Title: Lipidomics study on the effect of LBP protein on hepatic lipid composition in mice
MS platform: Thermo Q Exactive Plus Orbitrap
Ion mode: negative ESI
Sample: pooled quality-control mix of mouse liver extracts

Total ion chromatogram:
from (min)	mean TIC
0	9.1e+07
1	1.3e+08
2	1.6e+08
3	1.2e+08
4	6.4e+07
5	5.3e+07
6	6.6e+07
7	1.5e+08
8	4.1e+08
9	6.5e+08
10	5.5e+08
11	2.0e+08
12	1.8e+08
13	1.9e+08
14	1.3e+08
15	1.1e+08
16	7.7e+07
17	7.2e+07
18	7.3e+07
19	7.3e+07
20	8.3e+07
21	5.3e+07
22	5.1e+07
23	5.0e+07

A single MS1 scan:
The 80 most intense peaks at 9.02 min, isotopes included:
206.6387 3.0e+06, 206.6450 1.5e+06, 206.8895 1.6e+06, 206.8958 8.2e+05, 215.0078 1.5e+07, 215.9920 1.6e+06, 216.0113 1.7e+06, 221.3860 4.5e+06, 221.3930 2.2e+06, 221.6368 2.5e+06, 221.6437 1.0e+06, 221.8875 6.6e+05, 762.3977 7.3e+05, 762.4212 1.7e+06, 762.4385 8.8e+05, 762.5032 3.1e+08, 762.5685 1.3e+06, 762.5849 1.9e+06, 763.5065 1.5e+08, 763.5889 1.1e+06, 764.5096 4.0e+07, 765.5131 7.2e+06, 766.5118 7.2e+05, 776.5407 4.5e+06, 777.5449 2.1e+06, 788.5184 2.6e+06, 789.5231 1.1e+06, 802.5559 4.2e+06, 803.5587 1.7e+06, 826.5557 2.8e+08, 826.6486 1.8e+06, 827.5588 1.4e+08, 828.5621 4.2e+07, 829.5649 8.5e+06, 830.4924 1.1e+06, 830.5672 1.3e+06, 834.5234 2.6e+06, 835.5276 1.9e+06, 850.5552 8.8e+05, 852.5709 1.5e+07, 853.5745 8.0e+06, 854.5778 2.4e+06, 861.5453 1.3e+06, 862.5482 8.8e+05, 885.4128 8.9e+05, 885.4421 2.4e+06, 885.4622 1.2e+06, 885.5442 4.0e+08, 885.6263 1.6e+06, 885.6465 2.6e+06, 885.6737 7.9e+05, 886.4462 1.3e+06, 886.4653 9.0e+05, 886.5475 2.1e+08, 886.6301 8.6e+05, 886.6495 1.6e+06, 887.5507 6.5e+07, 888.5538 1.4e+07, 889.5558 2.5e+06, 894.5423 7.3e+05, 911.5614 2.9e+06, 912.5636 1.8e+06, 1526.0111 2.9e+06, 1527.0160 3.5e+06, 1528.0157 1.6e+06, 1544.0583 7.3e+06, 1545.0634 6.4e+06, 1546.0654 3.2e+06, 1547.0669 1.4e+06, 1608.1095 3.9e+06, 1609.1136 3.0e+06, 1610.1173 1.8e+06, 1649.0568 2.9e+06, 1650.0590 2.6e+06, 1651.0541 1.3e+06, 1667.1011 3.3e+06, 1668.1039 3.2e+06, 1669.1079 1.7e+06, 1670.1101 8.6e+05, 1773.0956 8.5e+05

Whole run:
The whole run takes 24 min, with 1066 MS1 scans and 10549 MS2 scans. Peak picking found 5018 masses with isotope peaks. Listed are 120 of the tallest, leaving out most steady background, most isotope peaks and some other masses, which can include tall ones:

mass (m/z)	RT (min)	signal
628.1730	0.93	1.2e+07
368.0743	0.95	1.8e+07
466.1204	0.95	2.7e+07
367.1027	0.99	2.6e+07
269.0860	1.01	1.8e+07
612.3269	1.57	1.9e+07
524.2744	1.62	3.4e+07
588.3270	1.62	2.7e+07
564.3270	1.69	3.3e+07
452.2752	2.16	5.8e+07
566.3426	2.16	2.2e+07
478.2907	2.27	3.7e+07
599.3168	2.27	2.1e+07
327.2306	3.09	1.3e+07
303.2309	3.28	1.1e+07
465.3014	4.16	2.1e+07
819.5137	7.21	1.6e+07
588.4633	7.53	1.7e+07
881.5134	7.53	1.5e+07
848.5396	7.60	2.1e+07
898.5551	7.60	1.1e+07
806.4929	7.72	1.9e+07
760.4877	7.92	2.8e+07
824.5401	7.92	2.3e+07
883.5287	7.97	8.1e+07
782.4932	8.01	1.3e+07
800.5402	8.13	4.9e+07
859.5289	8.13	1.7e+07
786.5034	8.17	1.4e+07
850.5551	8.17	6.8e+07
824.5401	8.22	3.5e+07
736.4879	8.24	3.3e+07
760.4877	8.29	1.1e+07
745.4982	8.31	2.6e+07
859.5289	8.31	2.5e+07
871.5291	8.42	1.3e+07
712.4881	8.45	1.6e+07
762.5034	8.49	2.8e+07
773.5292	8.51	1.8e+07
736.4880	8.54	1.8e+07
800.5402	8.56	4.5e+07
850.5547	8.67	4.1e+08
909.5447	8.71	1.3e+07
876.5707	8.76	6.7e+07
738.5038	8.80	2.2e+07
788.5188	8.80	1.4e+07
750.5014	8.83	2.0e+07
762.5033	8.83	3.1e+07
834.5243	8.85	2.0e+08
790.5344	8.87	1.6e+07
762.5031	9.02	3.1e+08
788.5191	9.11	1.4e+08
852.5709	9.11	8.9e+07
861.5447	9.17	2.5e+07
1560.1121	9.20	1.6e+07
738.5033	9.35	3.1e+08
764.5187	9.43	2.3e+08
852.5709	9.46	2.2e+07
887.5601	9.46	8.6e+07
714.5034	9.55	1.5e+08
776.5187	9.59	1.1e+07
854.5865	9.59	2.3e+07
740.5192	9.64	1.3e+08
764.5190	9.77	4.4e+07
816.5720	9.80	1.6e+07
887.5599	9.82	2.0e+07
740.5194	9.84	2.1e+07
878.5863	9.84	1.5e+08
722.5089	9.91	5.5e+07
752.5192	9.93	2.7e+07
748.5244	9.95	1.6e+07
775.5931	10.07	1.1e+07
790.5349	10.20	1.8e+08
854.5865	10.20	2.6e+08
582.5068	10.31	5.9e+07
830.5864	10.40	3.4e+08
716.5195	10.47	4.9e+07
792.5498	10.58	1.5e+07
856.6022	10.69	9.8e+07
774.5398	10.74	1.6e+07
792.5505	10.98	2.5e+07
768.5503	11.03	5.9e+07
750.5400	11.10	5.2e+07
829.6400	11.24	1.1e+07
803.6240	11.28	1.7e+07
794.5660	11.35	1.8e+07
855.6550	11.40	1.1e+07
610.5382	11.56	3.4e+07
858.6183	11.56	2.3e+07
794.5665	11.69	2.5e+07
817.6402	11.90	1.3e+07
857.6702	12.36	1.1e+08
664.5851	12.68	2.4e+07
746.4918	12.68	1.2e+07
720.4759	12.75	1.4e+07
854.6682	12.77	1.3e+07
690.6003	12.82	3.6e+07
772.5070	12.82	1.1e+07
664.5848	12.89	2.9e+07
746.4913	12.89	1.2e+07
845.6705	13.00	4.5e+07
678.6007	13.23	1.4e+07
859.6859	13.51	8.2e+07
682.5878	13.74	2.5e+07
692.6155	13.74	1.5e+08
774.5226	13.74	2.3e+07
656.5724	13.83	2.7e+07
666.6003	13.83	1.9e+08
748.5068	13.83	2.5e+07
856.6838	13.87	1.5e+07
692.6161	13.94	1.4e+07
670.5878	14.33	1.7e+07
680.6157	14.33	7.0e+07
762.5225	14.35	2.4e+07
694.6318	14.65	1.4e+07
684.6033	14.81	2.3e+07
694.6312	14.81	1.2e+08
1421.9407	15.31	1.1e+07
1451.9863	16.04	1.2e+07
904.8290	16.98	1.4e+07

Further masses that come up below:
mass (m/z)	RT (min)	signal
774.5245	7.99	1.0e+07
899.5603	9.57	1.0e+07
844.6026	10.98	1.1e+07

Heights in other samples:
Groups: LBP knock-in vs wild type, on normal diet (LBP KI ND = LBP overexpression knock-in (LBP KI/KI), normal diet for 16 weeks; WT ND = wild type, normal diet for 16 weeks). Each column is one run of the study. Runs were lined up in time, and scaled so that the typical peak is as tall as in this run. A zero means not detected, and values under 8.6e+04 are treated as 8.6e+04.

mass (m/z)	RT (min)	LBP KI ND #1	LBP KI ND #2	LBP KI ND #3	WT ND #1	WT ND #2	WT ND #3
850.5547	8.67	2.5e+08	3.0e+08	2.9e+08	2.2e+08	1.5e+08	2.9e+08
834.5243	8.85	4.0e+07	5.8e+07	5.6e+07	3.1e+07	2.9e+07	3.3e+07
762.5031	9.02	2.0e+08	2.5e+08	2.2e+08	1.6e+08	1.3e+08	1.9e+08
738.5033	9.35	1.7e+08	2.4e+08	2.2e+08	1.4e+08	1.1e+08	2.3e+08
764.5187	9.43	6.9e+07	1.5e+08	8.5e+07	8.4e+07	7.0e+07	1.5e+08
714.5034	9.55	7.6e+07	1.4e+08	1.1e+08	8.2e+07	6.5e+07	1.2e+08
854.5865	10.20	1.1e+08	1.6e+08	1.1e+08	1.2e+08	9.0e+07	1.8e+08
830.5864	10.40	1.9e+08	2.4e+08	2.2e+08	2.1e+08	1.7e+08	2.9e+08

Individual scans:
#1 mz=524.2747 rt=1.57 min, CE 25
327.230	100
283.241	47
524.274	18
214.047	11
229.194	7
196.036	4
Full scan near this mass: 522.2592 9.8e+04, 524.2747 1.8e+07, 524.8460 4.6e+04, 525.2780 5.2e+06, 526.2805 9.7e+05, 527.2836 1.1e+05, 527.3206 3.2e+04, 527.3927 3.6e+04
Fragments are those of a lysophosphatidylethanolamine. Mass fits LPE 22:6, C27H44NO7P, as [M-H]-.
Fragment ions: 214.047 = C5H13NO6P- | 229.194 = C17H25- | 283.241 = C21H31- | 327.230 = C22H31O2- | 524.274 = precursor

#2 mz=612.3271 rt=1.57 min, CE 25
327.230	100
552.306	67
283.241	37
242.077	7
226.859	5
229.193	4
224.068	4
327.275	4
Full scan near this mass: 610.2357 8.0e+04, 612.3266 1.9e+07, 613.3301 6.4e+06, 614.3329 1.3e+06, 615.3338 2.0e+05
Level 3: LPC 22:6 | C30H50NO7P | [M+HCOO]-.
Fragment ions: 242.077 = C7H17NO6P- | 283.241 = C21H31- | 327.230 = C22H31O2- | 552.306 = C29H47NO7P- (loss of C2H4O2)

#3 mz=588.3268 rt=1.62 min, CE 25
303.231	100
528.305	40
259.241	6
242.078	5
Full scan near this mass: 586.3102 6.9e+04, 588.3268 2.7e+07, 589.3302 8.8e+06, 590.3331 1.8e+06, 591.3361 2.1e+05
Fragments are those of a lysophosphatidylcholine. Mass fits LPC 20:4, C28H50NO7P, as [M+HCOO]-. The chain is known only by its carbons and double bonds.
Fragment ions: 242.078 = C7H17NO6P- | 259.241 = C19H31- | 303.231 = C20H31O2- | 528.305 = C27H47NO7P- (loss of C2H4O2)

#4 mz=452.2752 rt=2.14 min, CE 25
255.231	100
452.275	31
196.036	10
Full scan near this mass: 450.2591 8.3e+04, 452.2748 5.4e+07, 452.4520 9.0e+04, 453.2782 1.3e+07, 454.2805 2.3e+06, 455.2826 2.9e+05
lysophosphatidylethanolamine; LPE 16:0; C21H44NO7P; [M-H]-. The spectrum gives chain length, not branching or attachment site.
Fragment ions: 196.036 = C5H11NO5P- | 255.231 = C16H31O2- | 452.275 = precursor

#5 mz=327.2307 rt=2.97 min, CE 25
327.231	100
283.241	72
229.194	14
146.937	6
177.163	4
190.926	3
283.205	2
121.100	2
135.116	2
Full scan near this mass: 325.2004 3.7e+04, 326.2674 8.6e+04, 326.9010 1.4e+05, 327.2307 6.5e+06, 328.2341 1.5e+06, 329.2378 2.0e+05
Lipid FA 22:6 (C22H32O2, [M-H]-); chains and positions are not fixed. Estimated probability 0.96.
Fragment ions: 177.163 = C13H21- | 229.194 = C17H25- (loss of C5H6O2) | 283.241 = C21H31- (loss of CO2) | 327.231 = precursor

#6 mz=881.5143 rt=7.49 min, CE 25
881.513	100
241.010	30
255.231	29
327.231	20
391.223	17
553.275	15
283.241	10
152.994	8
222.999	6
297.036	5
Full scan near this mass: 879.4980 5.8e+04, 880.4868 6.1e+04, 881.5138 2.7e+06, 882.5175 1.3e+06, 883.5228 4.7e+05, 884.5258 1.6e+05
[M-H]- of PI 16:0_22:6, C47H79O13P (rule-based lipid annotation).
Fragment ions: 152.994 = C3H6O5P- | 222.999 = C6H8O7P- | 241.010 = C6H10O8P- | 255.231 = C16H31O2- | 283.241 = C21H31- | 297.036 = C9H14O9P- | 327.231 = C22H31O2- | 391.223 = C19H36O6P- | 553.275 = C25H46O11P- | 881.513 = precursor

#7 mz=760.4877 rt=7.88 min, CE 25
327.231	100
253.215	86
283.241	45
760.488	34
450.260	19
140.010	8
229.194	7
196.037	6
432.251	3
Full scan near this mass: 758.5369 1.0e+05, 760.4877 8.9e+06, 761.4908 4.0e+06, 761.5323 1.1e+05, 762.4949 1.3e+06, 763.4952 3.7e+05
Fragments are those of a phosphatidylethanolamine. Mass fits PE 16:1_22:6, C43H72NO8P, as [M-H]-. Chain lengths come from the fragments; sn-positions and double-bond positions are open.
Fragment ions: 140.010 = C2H7NO4P- | 196.037 = C5H11NO5P- | 229.194 = C17H25- | 253.215 = C16H29O2- | 283.241 = C21H31- | 327.231 = C22H31O2- | 450.260 = C21H41NO7P- | 760.488 = precursor

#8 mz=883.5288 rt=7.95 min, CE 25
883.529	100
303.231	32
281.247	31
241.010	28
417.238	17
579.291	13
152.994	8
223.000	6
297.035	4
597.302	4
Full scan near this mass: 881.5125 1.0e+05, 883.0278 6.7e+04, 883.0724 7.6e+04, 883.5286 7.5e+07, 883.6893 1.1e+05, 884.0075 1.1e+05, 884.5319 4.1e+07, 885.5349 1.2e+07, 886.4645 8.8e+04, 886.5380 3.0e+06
Lipid: PI 18:1_20:4 (C47H81O13P, [M-H]-).
Fragment ions: 152.994 = C3H6O5P- | 223.000 = C6H8O7P- | 241.010 = C6H10O8P- | 281.247 = C18H33O2- | 297.035 = C9H14O9P- | 303.231 = C20H31O2- | 417.238 = C21H38O6P- | 579.291 = C27H48O11P- | 883.529 = precursor

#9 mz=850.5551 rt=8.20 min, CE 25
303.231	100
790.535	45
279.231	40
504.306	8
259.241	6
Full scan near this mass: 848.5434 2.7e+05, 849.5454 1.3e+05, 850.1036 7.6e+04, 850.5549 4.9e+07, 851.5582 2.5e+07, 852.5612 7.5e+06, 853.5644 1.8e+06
phosphatidylcholine; PC 18:2_20:4; C46H80NO8P; [M+HCOO]-. Double-bond positions are not determined.
Fragment ions: 259.241 = C19H31- | 279.231 = C18H31O2- | 303.231 = C20H31O2- | 504.306 = C25H47NO7P- | 790.535 = C45H77NO8P- (loss of C2H4O2)

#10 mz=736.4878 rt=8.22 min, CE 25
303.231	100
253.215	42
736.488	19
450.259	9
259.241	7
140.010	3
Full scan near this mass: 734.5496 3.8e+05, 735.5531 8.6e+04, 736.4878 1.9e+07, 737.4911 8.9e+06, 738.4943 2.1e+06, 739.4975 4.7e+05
Fragments are those of a phosphatidylethanolamine. Mass fits PE 16:1_20:4, C41H72NO8P, as [M-H]-.
Fragment ions: 253.215 = C16H29O2- | 259.241 = C19H31- | 303.231 = C20H31O2- | 450.259 = C21H41NO7P- | 736.488 = precursor

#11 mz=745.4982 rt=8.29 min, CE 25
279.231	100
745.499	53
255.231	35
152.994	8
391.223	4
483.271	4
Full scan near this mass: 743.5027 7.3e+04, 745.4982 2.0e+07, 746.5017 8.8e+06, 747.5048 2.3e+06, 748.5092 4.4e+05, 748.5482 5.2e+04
Fragments are those of a phosphatidylglycerol (or its isomer BMP). Mass fits PG 16:0_18:2, C40H75O10P, as [M-H]-.
Fragment ions: 152.994 = C3H6O5P- | 255.231 = C16H31O2- | 279.231 = C18H31O2- | 745.499 = precursor

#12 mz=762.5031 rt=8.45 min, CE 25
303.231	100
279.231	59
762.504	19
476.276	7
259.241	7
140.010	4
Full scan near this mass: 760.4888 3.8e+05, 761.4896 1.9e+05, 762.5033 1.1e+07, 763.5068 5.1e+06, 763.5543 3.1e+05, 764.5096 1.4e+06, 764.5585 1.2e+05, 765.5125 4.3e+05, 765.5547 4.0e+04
phosphatidylethanolamine; PE 18:2_20:4; C43H74NO8P; [M-H]-. Double-bond positions are not determined.
Fragment ions: 259.241 = C19H31- | 279.231 = C18H31O2- | 303.231 = C20H31O2- | 476.276 = C23H43NO7P- | 762.504 = precursor

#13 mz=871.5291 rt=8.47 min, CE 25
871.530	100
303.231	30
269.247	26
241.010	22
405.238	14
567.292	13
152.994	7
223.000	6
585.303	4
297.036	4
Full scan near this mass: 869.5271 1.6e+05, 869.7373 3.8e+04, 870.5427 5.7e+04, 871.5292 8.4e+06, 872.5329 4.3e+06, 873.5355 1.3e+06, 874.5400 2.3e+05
[M-H]- of PI 17:0_20:4, C46H81O13P (rule-based lipid annotation). Chain lengths come from the fragments; sn-positions and double-bond positions are open.
Fragment ions: 152.994 = C3H6O5P- | 223.000 = C6H8O7P- | 241.010 = C6H10O8P- | 269.247 = C17H33O2- | 297.036 = C9H14O9P- | 303.231 = C20H31O2- | 405.238 = C20H38O6P- | 871.530 = precursor

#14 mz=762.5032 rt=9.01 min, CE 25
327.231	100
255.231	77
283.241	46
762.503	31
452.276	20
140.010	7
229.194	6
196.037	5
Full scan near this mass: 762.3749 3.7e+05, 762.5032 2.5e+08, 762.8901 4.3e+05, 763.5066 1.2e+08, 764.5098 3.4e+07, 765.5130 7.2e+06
The fragments point to phosphatidylethanolamine: PE 16:0_22:6, C43H74NO8P, [M-H]-.
Fragment ions: 140.010 = C2H7NO4P- | 196.037 = C5H11NO5P- | 229.194 = C17H25- | 255.231 = C16H31O2- | 283.241 = C21H31- | 327.231 = C22H31O2- | 762.503 = precursor

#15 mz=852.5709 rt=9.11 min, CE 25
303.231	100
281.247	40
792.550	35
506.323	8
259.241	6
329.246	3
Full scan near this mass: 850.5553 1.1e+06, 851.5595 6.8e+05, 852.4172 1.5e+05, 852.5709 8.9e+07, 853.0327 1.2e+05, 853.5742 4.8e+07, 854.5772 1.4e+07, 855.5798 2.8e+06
PC 18:1_20:4, C46H82NO8P, [M+HCOO]-; phosphatidylcholine by its class-specific fragments. Double-bond positions are not determined.
Fragment ions: 259.241 = C19H31- | 281.247 = C18H33O2- | 303.231 = C20H31O2- | 506.323 = C25H49NO7P- | 792.550 = C45H79NO8P- (loss of C2H4O2)

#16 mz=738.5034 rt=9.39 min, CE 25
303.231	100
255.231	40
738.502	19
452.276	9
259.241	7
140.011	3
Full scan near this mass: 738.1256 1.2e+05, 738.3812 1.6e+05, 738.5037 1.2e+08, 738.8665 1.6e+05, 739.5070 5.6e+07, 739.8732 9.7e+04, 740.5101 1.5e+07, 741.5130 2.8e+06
The fragments point to phosphatidylethanolamine: PE 16:0_20:4, C41H74NO8P, [M-H]-.
Fragment ions: 255.231 = C16H31O2- | 259.241 = C19H31- | 303.231 = C20H31O2- | 452.276 = C21H43NO7P- | 738.502 = precursor

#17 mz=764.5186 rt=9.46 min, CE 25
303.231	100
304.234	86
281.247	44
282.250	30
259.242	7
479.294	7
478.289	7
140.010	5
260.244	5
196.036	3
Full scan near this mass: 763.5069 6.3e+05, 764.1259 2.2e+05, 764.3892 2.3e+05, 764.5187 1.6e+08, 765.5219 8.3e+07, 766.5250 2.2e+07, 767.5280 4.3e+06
PE 18:1_20:4, C43H76NO8P, [M-H]-; phosphatidylethanolamine by its class-specific fragments. Chain lengths come from the fragments; sn-positions and double-bond positions are open.
Fragment ions: 140.010 = C2H7NO4P- | 259.242 = C19H31- | 281.247 = C18H33O2- | 303.231 = C20H31O2-

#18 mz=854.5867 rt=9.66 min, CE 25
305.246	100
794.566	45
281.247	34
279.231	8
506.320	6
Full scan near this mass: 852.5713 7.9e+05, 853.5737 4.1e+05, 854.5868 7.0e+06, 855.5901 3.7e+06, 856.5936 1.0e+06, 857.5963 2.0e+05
[M+HCOO]- of PC 18:1_20:3, C46H84NO8P (rule-based lipid annotation). Chain lengths come from the fragments; sn-positions and double-bond positions are open.
Fragment ions: 279.231 = C18H31O2- | 281.247 = C18H33O2- | 305.246 = C20H33O2- | 506.320 = C25H49NO7P- | 794.566 = C45H81NO8P- (loss of C2H4O2)

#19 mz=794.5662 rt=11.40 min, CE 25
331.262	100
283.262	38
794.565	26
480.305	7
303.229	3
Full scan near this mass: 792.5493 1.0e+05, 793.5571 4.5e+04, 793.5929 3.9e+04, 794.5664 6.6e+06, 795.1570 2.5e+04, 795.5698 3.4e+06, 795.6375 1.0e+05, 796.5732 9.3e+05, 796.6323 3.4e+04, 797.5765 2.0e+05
phosphatidylethanolamine; PE 18:0_22:4; C45H82NO8P; [M-H]-.
Fragment ions: 283.262 = C18H35O2- | 331.262 = C22H35O2- | 480.305 = C23H47NO7P- | 794.565 = precursor

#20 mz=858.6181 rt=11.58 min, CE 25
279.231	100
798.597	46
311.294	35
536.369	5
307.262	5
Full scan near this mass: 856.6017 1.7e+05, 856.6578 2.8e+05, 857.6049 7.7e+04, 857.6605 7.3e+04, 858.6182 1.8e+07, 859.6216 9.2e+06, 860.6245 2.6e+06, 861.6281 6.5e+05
Level 3: PC 18:2_20:0 | C46H88NO8P | [M+HCOO]-. Double-bond positions are not determined.
Fragment ions: 279.231 = C18H31O2- | 307.262 = C20H35O2- | 311.294 = C20H39O2- | 536.369 = C27H55NO7P- | 798.597 = C45H85NO8P- (loss of C2H4O2)

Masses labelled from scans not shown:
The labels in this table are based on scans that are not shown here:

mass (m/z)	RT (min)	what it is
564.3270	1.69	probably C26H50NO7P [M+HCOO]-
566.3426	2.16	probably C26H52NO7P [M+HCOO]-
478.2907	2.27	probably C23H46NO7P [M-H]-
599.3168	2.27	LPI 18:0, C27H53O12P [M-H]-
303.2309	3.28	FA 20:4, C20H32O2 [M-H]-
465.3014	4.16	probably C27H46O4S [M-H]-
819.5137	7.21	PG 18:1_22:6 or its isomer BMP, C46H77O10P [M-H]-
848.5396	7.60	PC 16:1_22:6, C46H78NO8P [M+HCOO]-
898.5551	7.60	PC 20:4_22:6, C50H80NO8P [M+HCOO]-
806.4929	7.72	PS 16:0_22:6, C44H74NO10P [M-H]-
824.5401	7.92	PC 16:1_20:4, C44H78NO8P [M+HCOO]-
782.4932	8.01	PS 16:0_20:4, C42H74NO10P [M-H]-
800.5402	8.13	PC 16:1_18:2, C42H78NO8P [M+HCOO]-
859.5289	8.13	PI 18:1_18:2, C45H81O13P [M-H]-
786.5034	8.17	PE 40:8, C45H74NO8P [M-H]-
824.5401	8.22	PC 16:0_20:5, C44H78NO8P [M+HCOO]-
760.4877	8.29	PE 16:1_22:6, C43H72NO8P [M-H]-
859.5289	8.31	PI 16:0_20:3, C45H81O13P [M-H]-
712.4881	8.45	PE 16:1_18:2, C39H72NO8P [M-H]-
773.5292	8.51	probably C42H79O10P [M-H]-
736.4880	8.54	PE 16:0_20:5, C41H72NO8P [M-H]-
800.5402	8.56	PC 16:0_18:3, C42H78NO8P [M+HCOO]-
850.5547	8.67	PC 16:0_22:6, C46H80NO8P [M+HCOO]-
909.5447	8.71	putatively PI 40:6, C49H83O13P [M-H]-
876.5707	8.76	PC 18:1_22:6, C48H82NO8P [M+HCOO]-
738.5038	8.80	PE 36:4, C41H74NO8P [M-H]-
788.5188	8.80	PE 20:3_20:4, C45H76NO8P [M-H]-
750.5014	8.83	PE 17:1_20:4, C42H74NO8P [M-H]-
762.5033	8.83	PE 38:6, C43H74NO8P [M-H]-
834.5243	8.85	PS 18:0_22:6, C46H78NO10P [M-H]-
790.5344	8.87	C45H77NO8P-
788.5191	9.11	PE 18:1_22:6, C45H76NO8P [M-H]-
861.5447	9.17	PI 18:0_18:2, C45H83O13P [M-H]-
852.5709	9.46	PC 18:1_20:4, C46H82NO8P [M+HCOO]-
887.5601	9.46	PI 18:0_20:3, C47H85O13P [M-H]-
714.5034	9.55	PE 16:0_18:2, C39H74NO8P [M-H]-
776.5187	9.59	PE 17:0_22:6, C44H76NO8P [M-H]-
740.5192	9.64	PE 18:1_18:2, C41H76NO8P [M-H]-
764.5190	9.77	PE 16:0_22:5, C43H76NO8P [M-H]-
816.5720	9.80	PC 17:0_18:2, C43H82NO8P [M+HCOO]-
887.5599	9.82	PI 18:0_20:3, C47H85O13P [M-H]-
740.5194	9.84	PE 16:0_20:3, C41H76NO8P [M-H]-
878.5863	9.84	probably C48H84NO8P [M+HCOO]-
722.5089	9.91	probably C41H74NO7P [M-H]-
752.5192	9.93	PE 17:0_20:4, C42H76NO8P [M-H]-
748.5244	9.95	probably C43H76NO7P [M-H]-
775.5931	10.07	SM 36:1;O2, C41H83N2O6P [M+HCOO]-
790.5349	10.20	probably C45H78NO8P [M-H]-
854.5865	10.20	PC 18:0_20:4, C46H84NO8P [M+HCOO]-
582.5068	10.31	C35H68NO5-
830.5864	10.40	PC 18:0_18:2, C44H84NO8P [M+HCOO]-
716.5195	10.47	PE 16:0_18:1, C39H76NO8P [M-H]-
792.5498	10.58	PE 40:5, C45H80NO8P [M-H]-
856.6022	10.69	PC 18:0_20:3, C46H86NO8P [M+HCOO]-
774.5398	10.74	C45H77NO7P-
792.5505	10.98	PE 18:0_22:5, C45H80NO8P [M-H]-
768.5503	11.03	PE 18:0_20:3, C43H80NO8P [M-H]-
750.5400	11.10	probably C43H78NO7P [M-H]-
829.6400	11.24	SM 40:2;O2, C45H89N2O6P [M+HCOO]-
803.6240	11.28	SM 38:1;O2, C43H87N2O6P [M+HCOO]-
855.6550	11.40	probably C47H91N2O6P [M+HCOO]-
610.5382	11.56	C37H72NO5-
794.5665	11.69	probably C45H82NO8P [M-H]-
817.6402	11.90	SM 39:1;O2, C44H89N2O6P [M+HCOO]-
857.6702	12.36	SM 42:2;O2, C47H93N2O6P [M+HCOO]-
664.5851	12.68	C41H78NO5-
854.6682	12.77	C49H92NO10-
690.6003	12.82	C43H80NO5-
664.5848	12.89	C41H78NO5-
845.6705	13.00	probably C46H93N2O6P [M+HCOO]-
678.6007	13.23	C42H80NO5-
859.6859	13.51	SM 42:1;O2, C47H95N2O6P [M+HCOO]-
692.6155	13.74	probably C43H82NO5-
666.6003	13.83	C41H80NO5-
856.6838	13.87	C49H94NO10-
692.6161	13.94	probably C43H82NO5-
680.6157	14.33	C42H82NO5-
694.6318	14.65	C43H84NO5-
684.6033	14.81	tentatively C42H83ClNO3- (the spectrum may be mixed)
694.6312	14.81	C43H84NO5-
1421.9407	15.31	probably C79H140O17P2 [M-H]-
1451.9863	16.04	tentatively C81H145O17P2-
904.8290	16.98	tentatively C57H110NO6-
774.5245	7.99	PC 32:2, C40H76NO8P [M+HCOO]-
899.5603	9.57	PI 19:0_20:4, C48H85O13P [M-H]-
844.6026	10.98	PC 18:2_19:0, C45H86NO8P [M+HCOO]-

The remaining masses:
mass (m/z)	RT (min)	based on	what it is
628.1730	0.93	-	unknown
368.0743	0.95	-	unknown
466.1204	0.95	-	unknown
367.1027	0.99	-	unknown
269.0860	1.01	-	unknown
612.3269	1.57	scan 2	LPC 22:6, C30H50NO7P [M+HCOO]-
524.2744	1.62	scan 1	LPE 22:6, C27H44NO7P [M-H]-
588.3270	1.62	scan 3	LPC 20:4, C28H50NO7P [M+HCOO]-
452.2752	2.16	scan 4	LPE 16:0, C21H44NO7P [M-H]-
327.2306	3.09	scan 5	FA 22:6, C22H32O2 [M-H]-
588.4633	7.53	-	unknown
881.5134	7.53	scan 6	PI 16:0_22:6, C47H79O13P [M-H]-
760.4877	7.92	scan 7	PE 16:1_22:6, C43H72NO8P [M-H]-
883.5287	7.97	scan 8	PI 18:1_20:4, C47H81O13P [M-H]-
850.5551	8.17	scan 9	PC 18:2_20:4, C46H80NO8P [M+HCOO]-
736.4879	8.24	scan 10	PE 16:1_20:4, C41H72NO8P [M-H]-
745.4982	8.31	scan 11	PG 16:0_18:2 or its isomer BMP, C40H75O10P [M-H]-
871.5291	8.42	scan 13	PI 17:0_20:4, C46H81O13P [M-H]-
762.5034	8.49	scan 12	PE 18:2_20:4, C43H74NO8P [M-H]-
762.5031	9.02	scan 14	PE 16:0_22:6, C43H74NO8P [M-H]-
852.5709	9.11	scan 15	PC 18:1_20:4, C46H82NO8P [M+HCOO]-
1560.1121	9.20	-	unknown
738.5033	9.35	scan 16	PE 16:0_20:4, C41H74NO8P [M-H]-
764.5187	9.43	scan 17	PE 18:1_20:4, C43H76NO8P [M-H]-
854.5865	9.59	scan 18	PC 18:1_20:3, C46H84NO8P [M+HCOO]-
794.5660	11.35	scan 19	PE 18:0_22:4, C45H82NO8P [M-H]-
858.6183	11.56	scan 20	PC 18:2_20:0, C46H88NO8P [M+HCOO]-
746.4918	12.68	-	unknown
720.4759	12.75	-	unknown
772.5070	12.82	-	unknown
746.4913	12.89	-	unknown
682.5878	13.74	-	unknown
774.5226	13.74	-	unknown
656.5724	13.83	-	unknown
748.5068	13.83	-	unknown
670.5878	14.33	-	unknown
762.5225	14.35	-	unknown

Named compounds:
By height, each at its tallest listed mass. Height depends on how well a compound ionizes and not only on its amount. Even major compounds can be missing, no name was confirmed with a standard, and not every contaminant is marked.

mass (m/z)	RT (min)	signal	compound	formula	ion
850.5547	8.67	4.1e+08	PC 16:0_22:6	C46H80NO8P	[M+HCOO]-
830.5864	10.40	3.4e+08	PC 18:0_18:2	C44H84NO8P	[M+HCOO]-
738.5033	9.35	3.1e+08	PE 16:0_20:4	C41H74NO8P	[M-H]-
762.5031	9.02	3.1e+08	PE 16:0_22:6	C43H74NO8P	[M-H]-
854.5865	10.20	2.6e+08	PC 18:0_20:4	C46H84NO8P	[M+HCOO]-
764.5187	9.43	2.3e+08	PE 18:1_20:4	C43H76NO8P	[M-H]-
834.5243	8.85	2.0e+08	PS 18:0_22:6	C46H78NO10P	[M-H]-
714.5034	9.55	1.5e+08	PE 16:0_18:2	C39H74NO8P	[M-H]-
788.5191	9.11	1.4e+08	PE 18:1_22:6	C45H76NO8P	[M-H]-
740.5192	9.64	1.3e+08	PE 18:1_18:2	C41H76NO8P	[M-H]-
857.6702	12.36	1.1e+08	SM 42:2;O2	C47H93N2O6P	[M+HCOO]-
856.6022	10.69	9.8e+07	PC 18:0_20:3	C46H86NO8P	[M+HCOO]-
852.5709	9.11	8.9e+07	PC 18:1_20:4	C46H82NO8P	[M+HCOO]-
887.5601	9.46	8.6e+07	PI 18:0_20:3	C47H85O13P	[M-H]-
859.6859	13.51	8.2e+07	SM 42:1;O2	C47H95N2O6P	[M+HCOO]-
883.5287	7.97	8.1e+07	PI 18:1_20:4	C47H81O13P	[M-H]-
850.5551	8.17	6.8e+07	PC 18:2_20:4	C46H80NO8P	[M+HCOO]-
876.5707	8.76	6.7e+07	PC 18:1_22:6	C48H82NO8P	[M+HCOO]-
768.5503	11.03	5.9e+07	PE 18:0_20:3	C43H80NO8P	[M-H]-
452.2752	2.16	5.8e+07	LPE 16:0	C21H44NO7P	[M-H]-
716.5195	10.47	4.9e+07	PE 16:0_18:1	C39H76NO8P	[M-H]-
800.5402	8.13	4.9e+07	PC 16:1_18:2	C42H78NO8P	[M+HCOO]-
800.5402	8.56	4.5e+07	PC 16:0_18:3	C42H78NO8P	[M+HCOO]-
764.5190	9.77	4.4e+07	PE 16:0_22:5	C43H76NO8P	[M-H]-
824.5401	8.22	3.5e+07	PC 16:0_20:5	C44H78NO8P	[M+HCOO]-
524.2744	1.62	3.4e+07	LPE 22:6	C27H44NO7P	[M-H]-
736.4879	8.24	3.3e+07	PE 16:1_20:4	C41H72NO8P	[M-H]-
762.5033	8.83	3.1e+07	PE 38:6	C43H74NO8P	[M-H]-
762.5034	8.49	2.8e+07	PE 18:2_20:4	C43H74NO8P	[M-H]-
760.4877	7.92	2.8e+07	PE 16:1_22:6	C43H72NO8P	[M-H]-
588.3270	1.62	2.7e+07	LPC 20:4	C28H50NO7P	[M+HCOO]-
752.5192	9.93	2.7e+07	PE 17:0_20:4	C42H76NO8P	[M-H]-
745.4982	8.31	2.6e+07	PG 16:0_18:2 or its isomer BMP	C40H75O10P	[M-H]-
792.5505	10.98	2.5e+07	PE 18:0_22:5	C45H80NO8P	[M-H]-
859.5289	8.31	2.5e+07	PI 16:0_20:3	C45H81O13P	[M-H]-
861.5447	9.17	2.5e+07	PI 18:0_18:2	C45H83O13P	[M-H]-
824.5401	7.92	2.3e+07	PC 16:1_20:4	C44H78NO8P	[M+HCOO]-
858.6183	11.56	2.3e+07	PC 18:2_20:0	C46H88NO8P	[M+HCOO]-
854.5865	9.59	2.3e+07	PC 18:1_20:3	C46H84NO8P	[M+HCOO]-
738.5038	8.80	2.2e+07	PE 36:4	C41H74NO8P	[M-H]-
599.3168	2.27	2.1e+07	LPI 18:0	C27H53O12P	[M-H]-
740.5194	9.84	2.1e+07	PE 16:0_20:3	C41H76NO8P	[M-H]-
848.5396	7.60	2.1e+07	PC 16:1_22:6	C46H78NO8P	[M+HCOO]-
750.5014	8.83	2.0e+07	PE 17:1_20:4	C42H74NO8P	[M-H]-
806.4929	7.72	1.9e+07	PS 16:0_22:6	C44H74NO10P	[M-H]-
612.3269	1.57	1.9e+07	LPC 22:6	C30H50NO7P	[M+HCOO]-
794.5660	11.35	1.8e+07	PE 18:0_22:4	C45H82NO8P	[M-H]-
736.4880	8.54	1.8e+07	PE 16:0_20:5	C41H72NO8P	[M-H]-
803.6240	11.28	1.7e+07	SM 38:1;O2	C43H87N2O6P	[M+HCOO]-
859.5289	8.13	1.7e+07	PI 18:1_18:2	C45H81O13P	[M-H]-
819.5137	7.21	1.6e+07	PG 18:1_22:6 or its isomer BMP	C46H77O10P	[M-H]-
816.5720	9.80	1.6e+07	PC 17:0_18:2	C43H82NO8P	[M+HCOO]-
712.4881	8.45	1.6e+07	PE 16:1_18:2	C39H72NO8P	[M-H]-
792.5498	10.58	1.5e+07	PE 40:5	C45H80NO8P	[M-H]-
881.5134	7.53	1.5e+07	PI 16:0_22:6	C47H79O13P	[M-H]-
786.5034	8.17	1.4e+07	PE 40:8	C45H74NO8P	[M-H]-
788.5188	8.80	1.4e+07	PE 20:3_20:4	C45H76NO8P	[M-H]-
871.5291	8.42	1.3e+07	PI 17:0_20:4	C46H81O13P	[M-H]-
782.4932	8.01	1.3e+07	PS 16:0_20:4	C42H74NO10P	[M-H]-
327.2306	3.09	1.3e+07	FA 22:6	C22H32O2	[M-H]-
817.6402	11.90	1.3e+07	SM 39:1;O2	C44H89N2O6P	[M+HCOO]-
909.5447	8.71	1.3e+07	putatively PI 40:6	C49H83O13P	[M-H]-
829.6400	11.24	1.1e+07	SM 40:2;O2	C45H89N2O6P	[M+HCOO]-
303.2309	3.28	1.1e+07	FA 20:4	C20H32O2	[M-H]-
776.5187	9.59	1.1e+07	PE 17:0_22:6	C44H76NO8P	[M-H]-
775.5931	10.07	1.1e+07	SM 36:1;O2	C41H83N2O6P	[M+HCOO]-
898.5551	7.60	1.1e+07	PC 20:4_22:6	C50H80NO8P	[M+HCOO]-
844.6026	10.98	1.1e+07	PC 18:2_19:0	C45H86NO8P	[M+HCOO]-
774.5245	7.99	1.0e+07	PC 32:2	C40H76NO8P	[M+HCOO]-
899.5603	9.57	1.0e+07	PI 19:0_20:4	C48H85O13P	[M-H]-

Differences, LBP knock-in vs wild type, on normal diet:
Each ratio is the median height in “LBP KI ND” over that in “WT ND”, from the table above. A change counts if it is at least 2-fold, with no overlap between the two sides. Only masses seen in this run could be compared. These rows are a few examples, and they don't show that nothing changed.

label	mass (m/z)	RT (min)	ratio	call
PS 18:0_22:6, C46H78NO10P [M-H]-	834.5243	8.85	1.8	not clearly different
PE 16:0_20:4, C41H74NO8P [M-H]-	738.5033	9.35	1.6	not clearly different
PE 16:0_22:6, C43H74NO8P [M-H]-	762.5031	9.02	1.4	not clearly different
PE 16:0_18:2, C39H74NO8P [M-H]-	714.5034	9.55	1.3	not clearly different
PC 16:0_22:6, C46H80NO8P [M+HCOO]-	850.5547	8.67	1.3	not clearly different
PC 18:0_18:2, C44H84NO8P [M+HCOO]-	830.5864	10.40	1	not clearly different
PE 18:1_20:4, C43H76NO8P [M-H]-	764.5187	9.43	1	not clearly different
PC 18:0_20:4, C46H84NO8P [M+HCOO]-	854.5865	10.20	0.92	not clearly different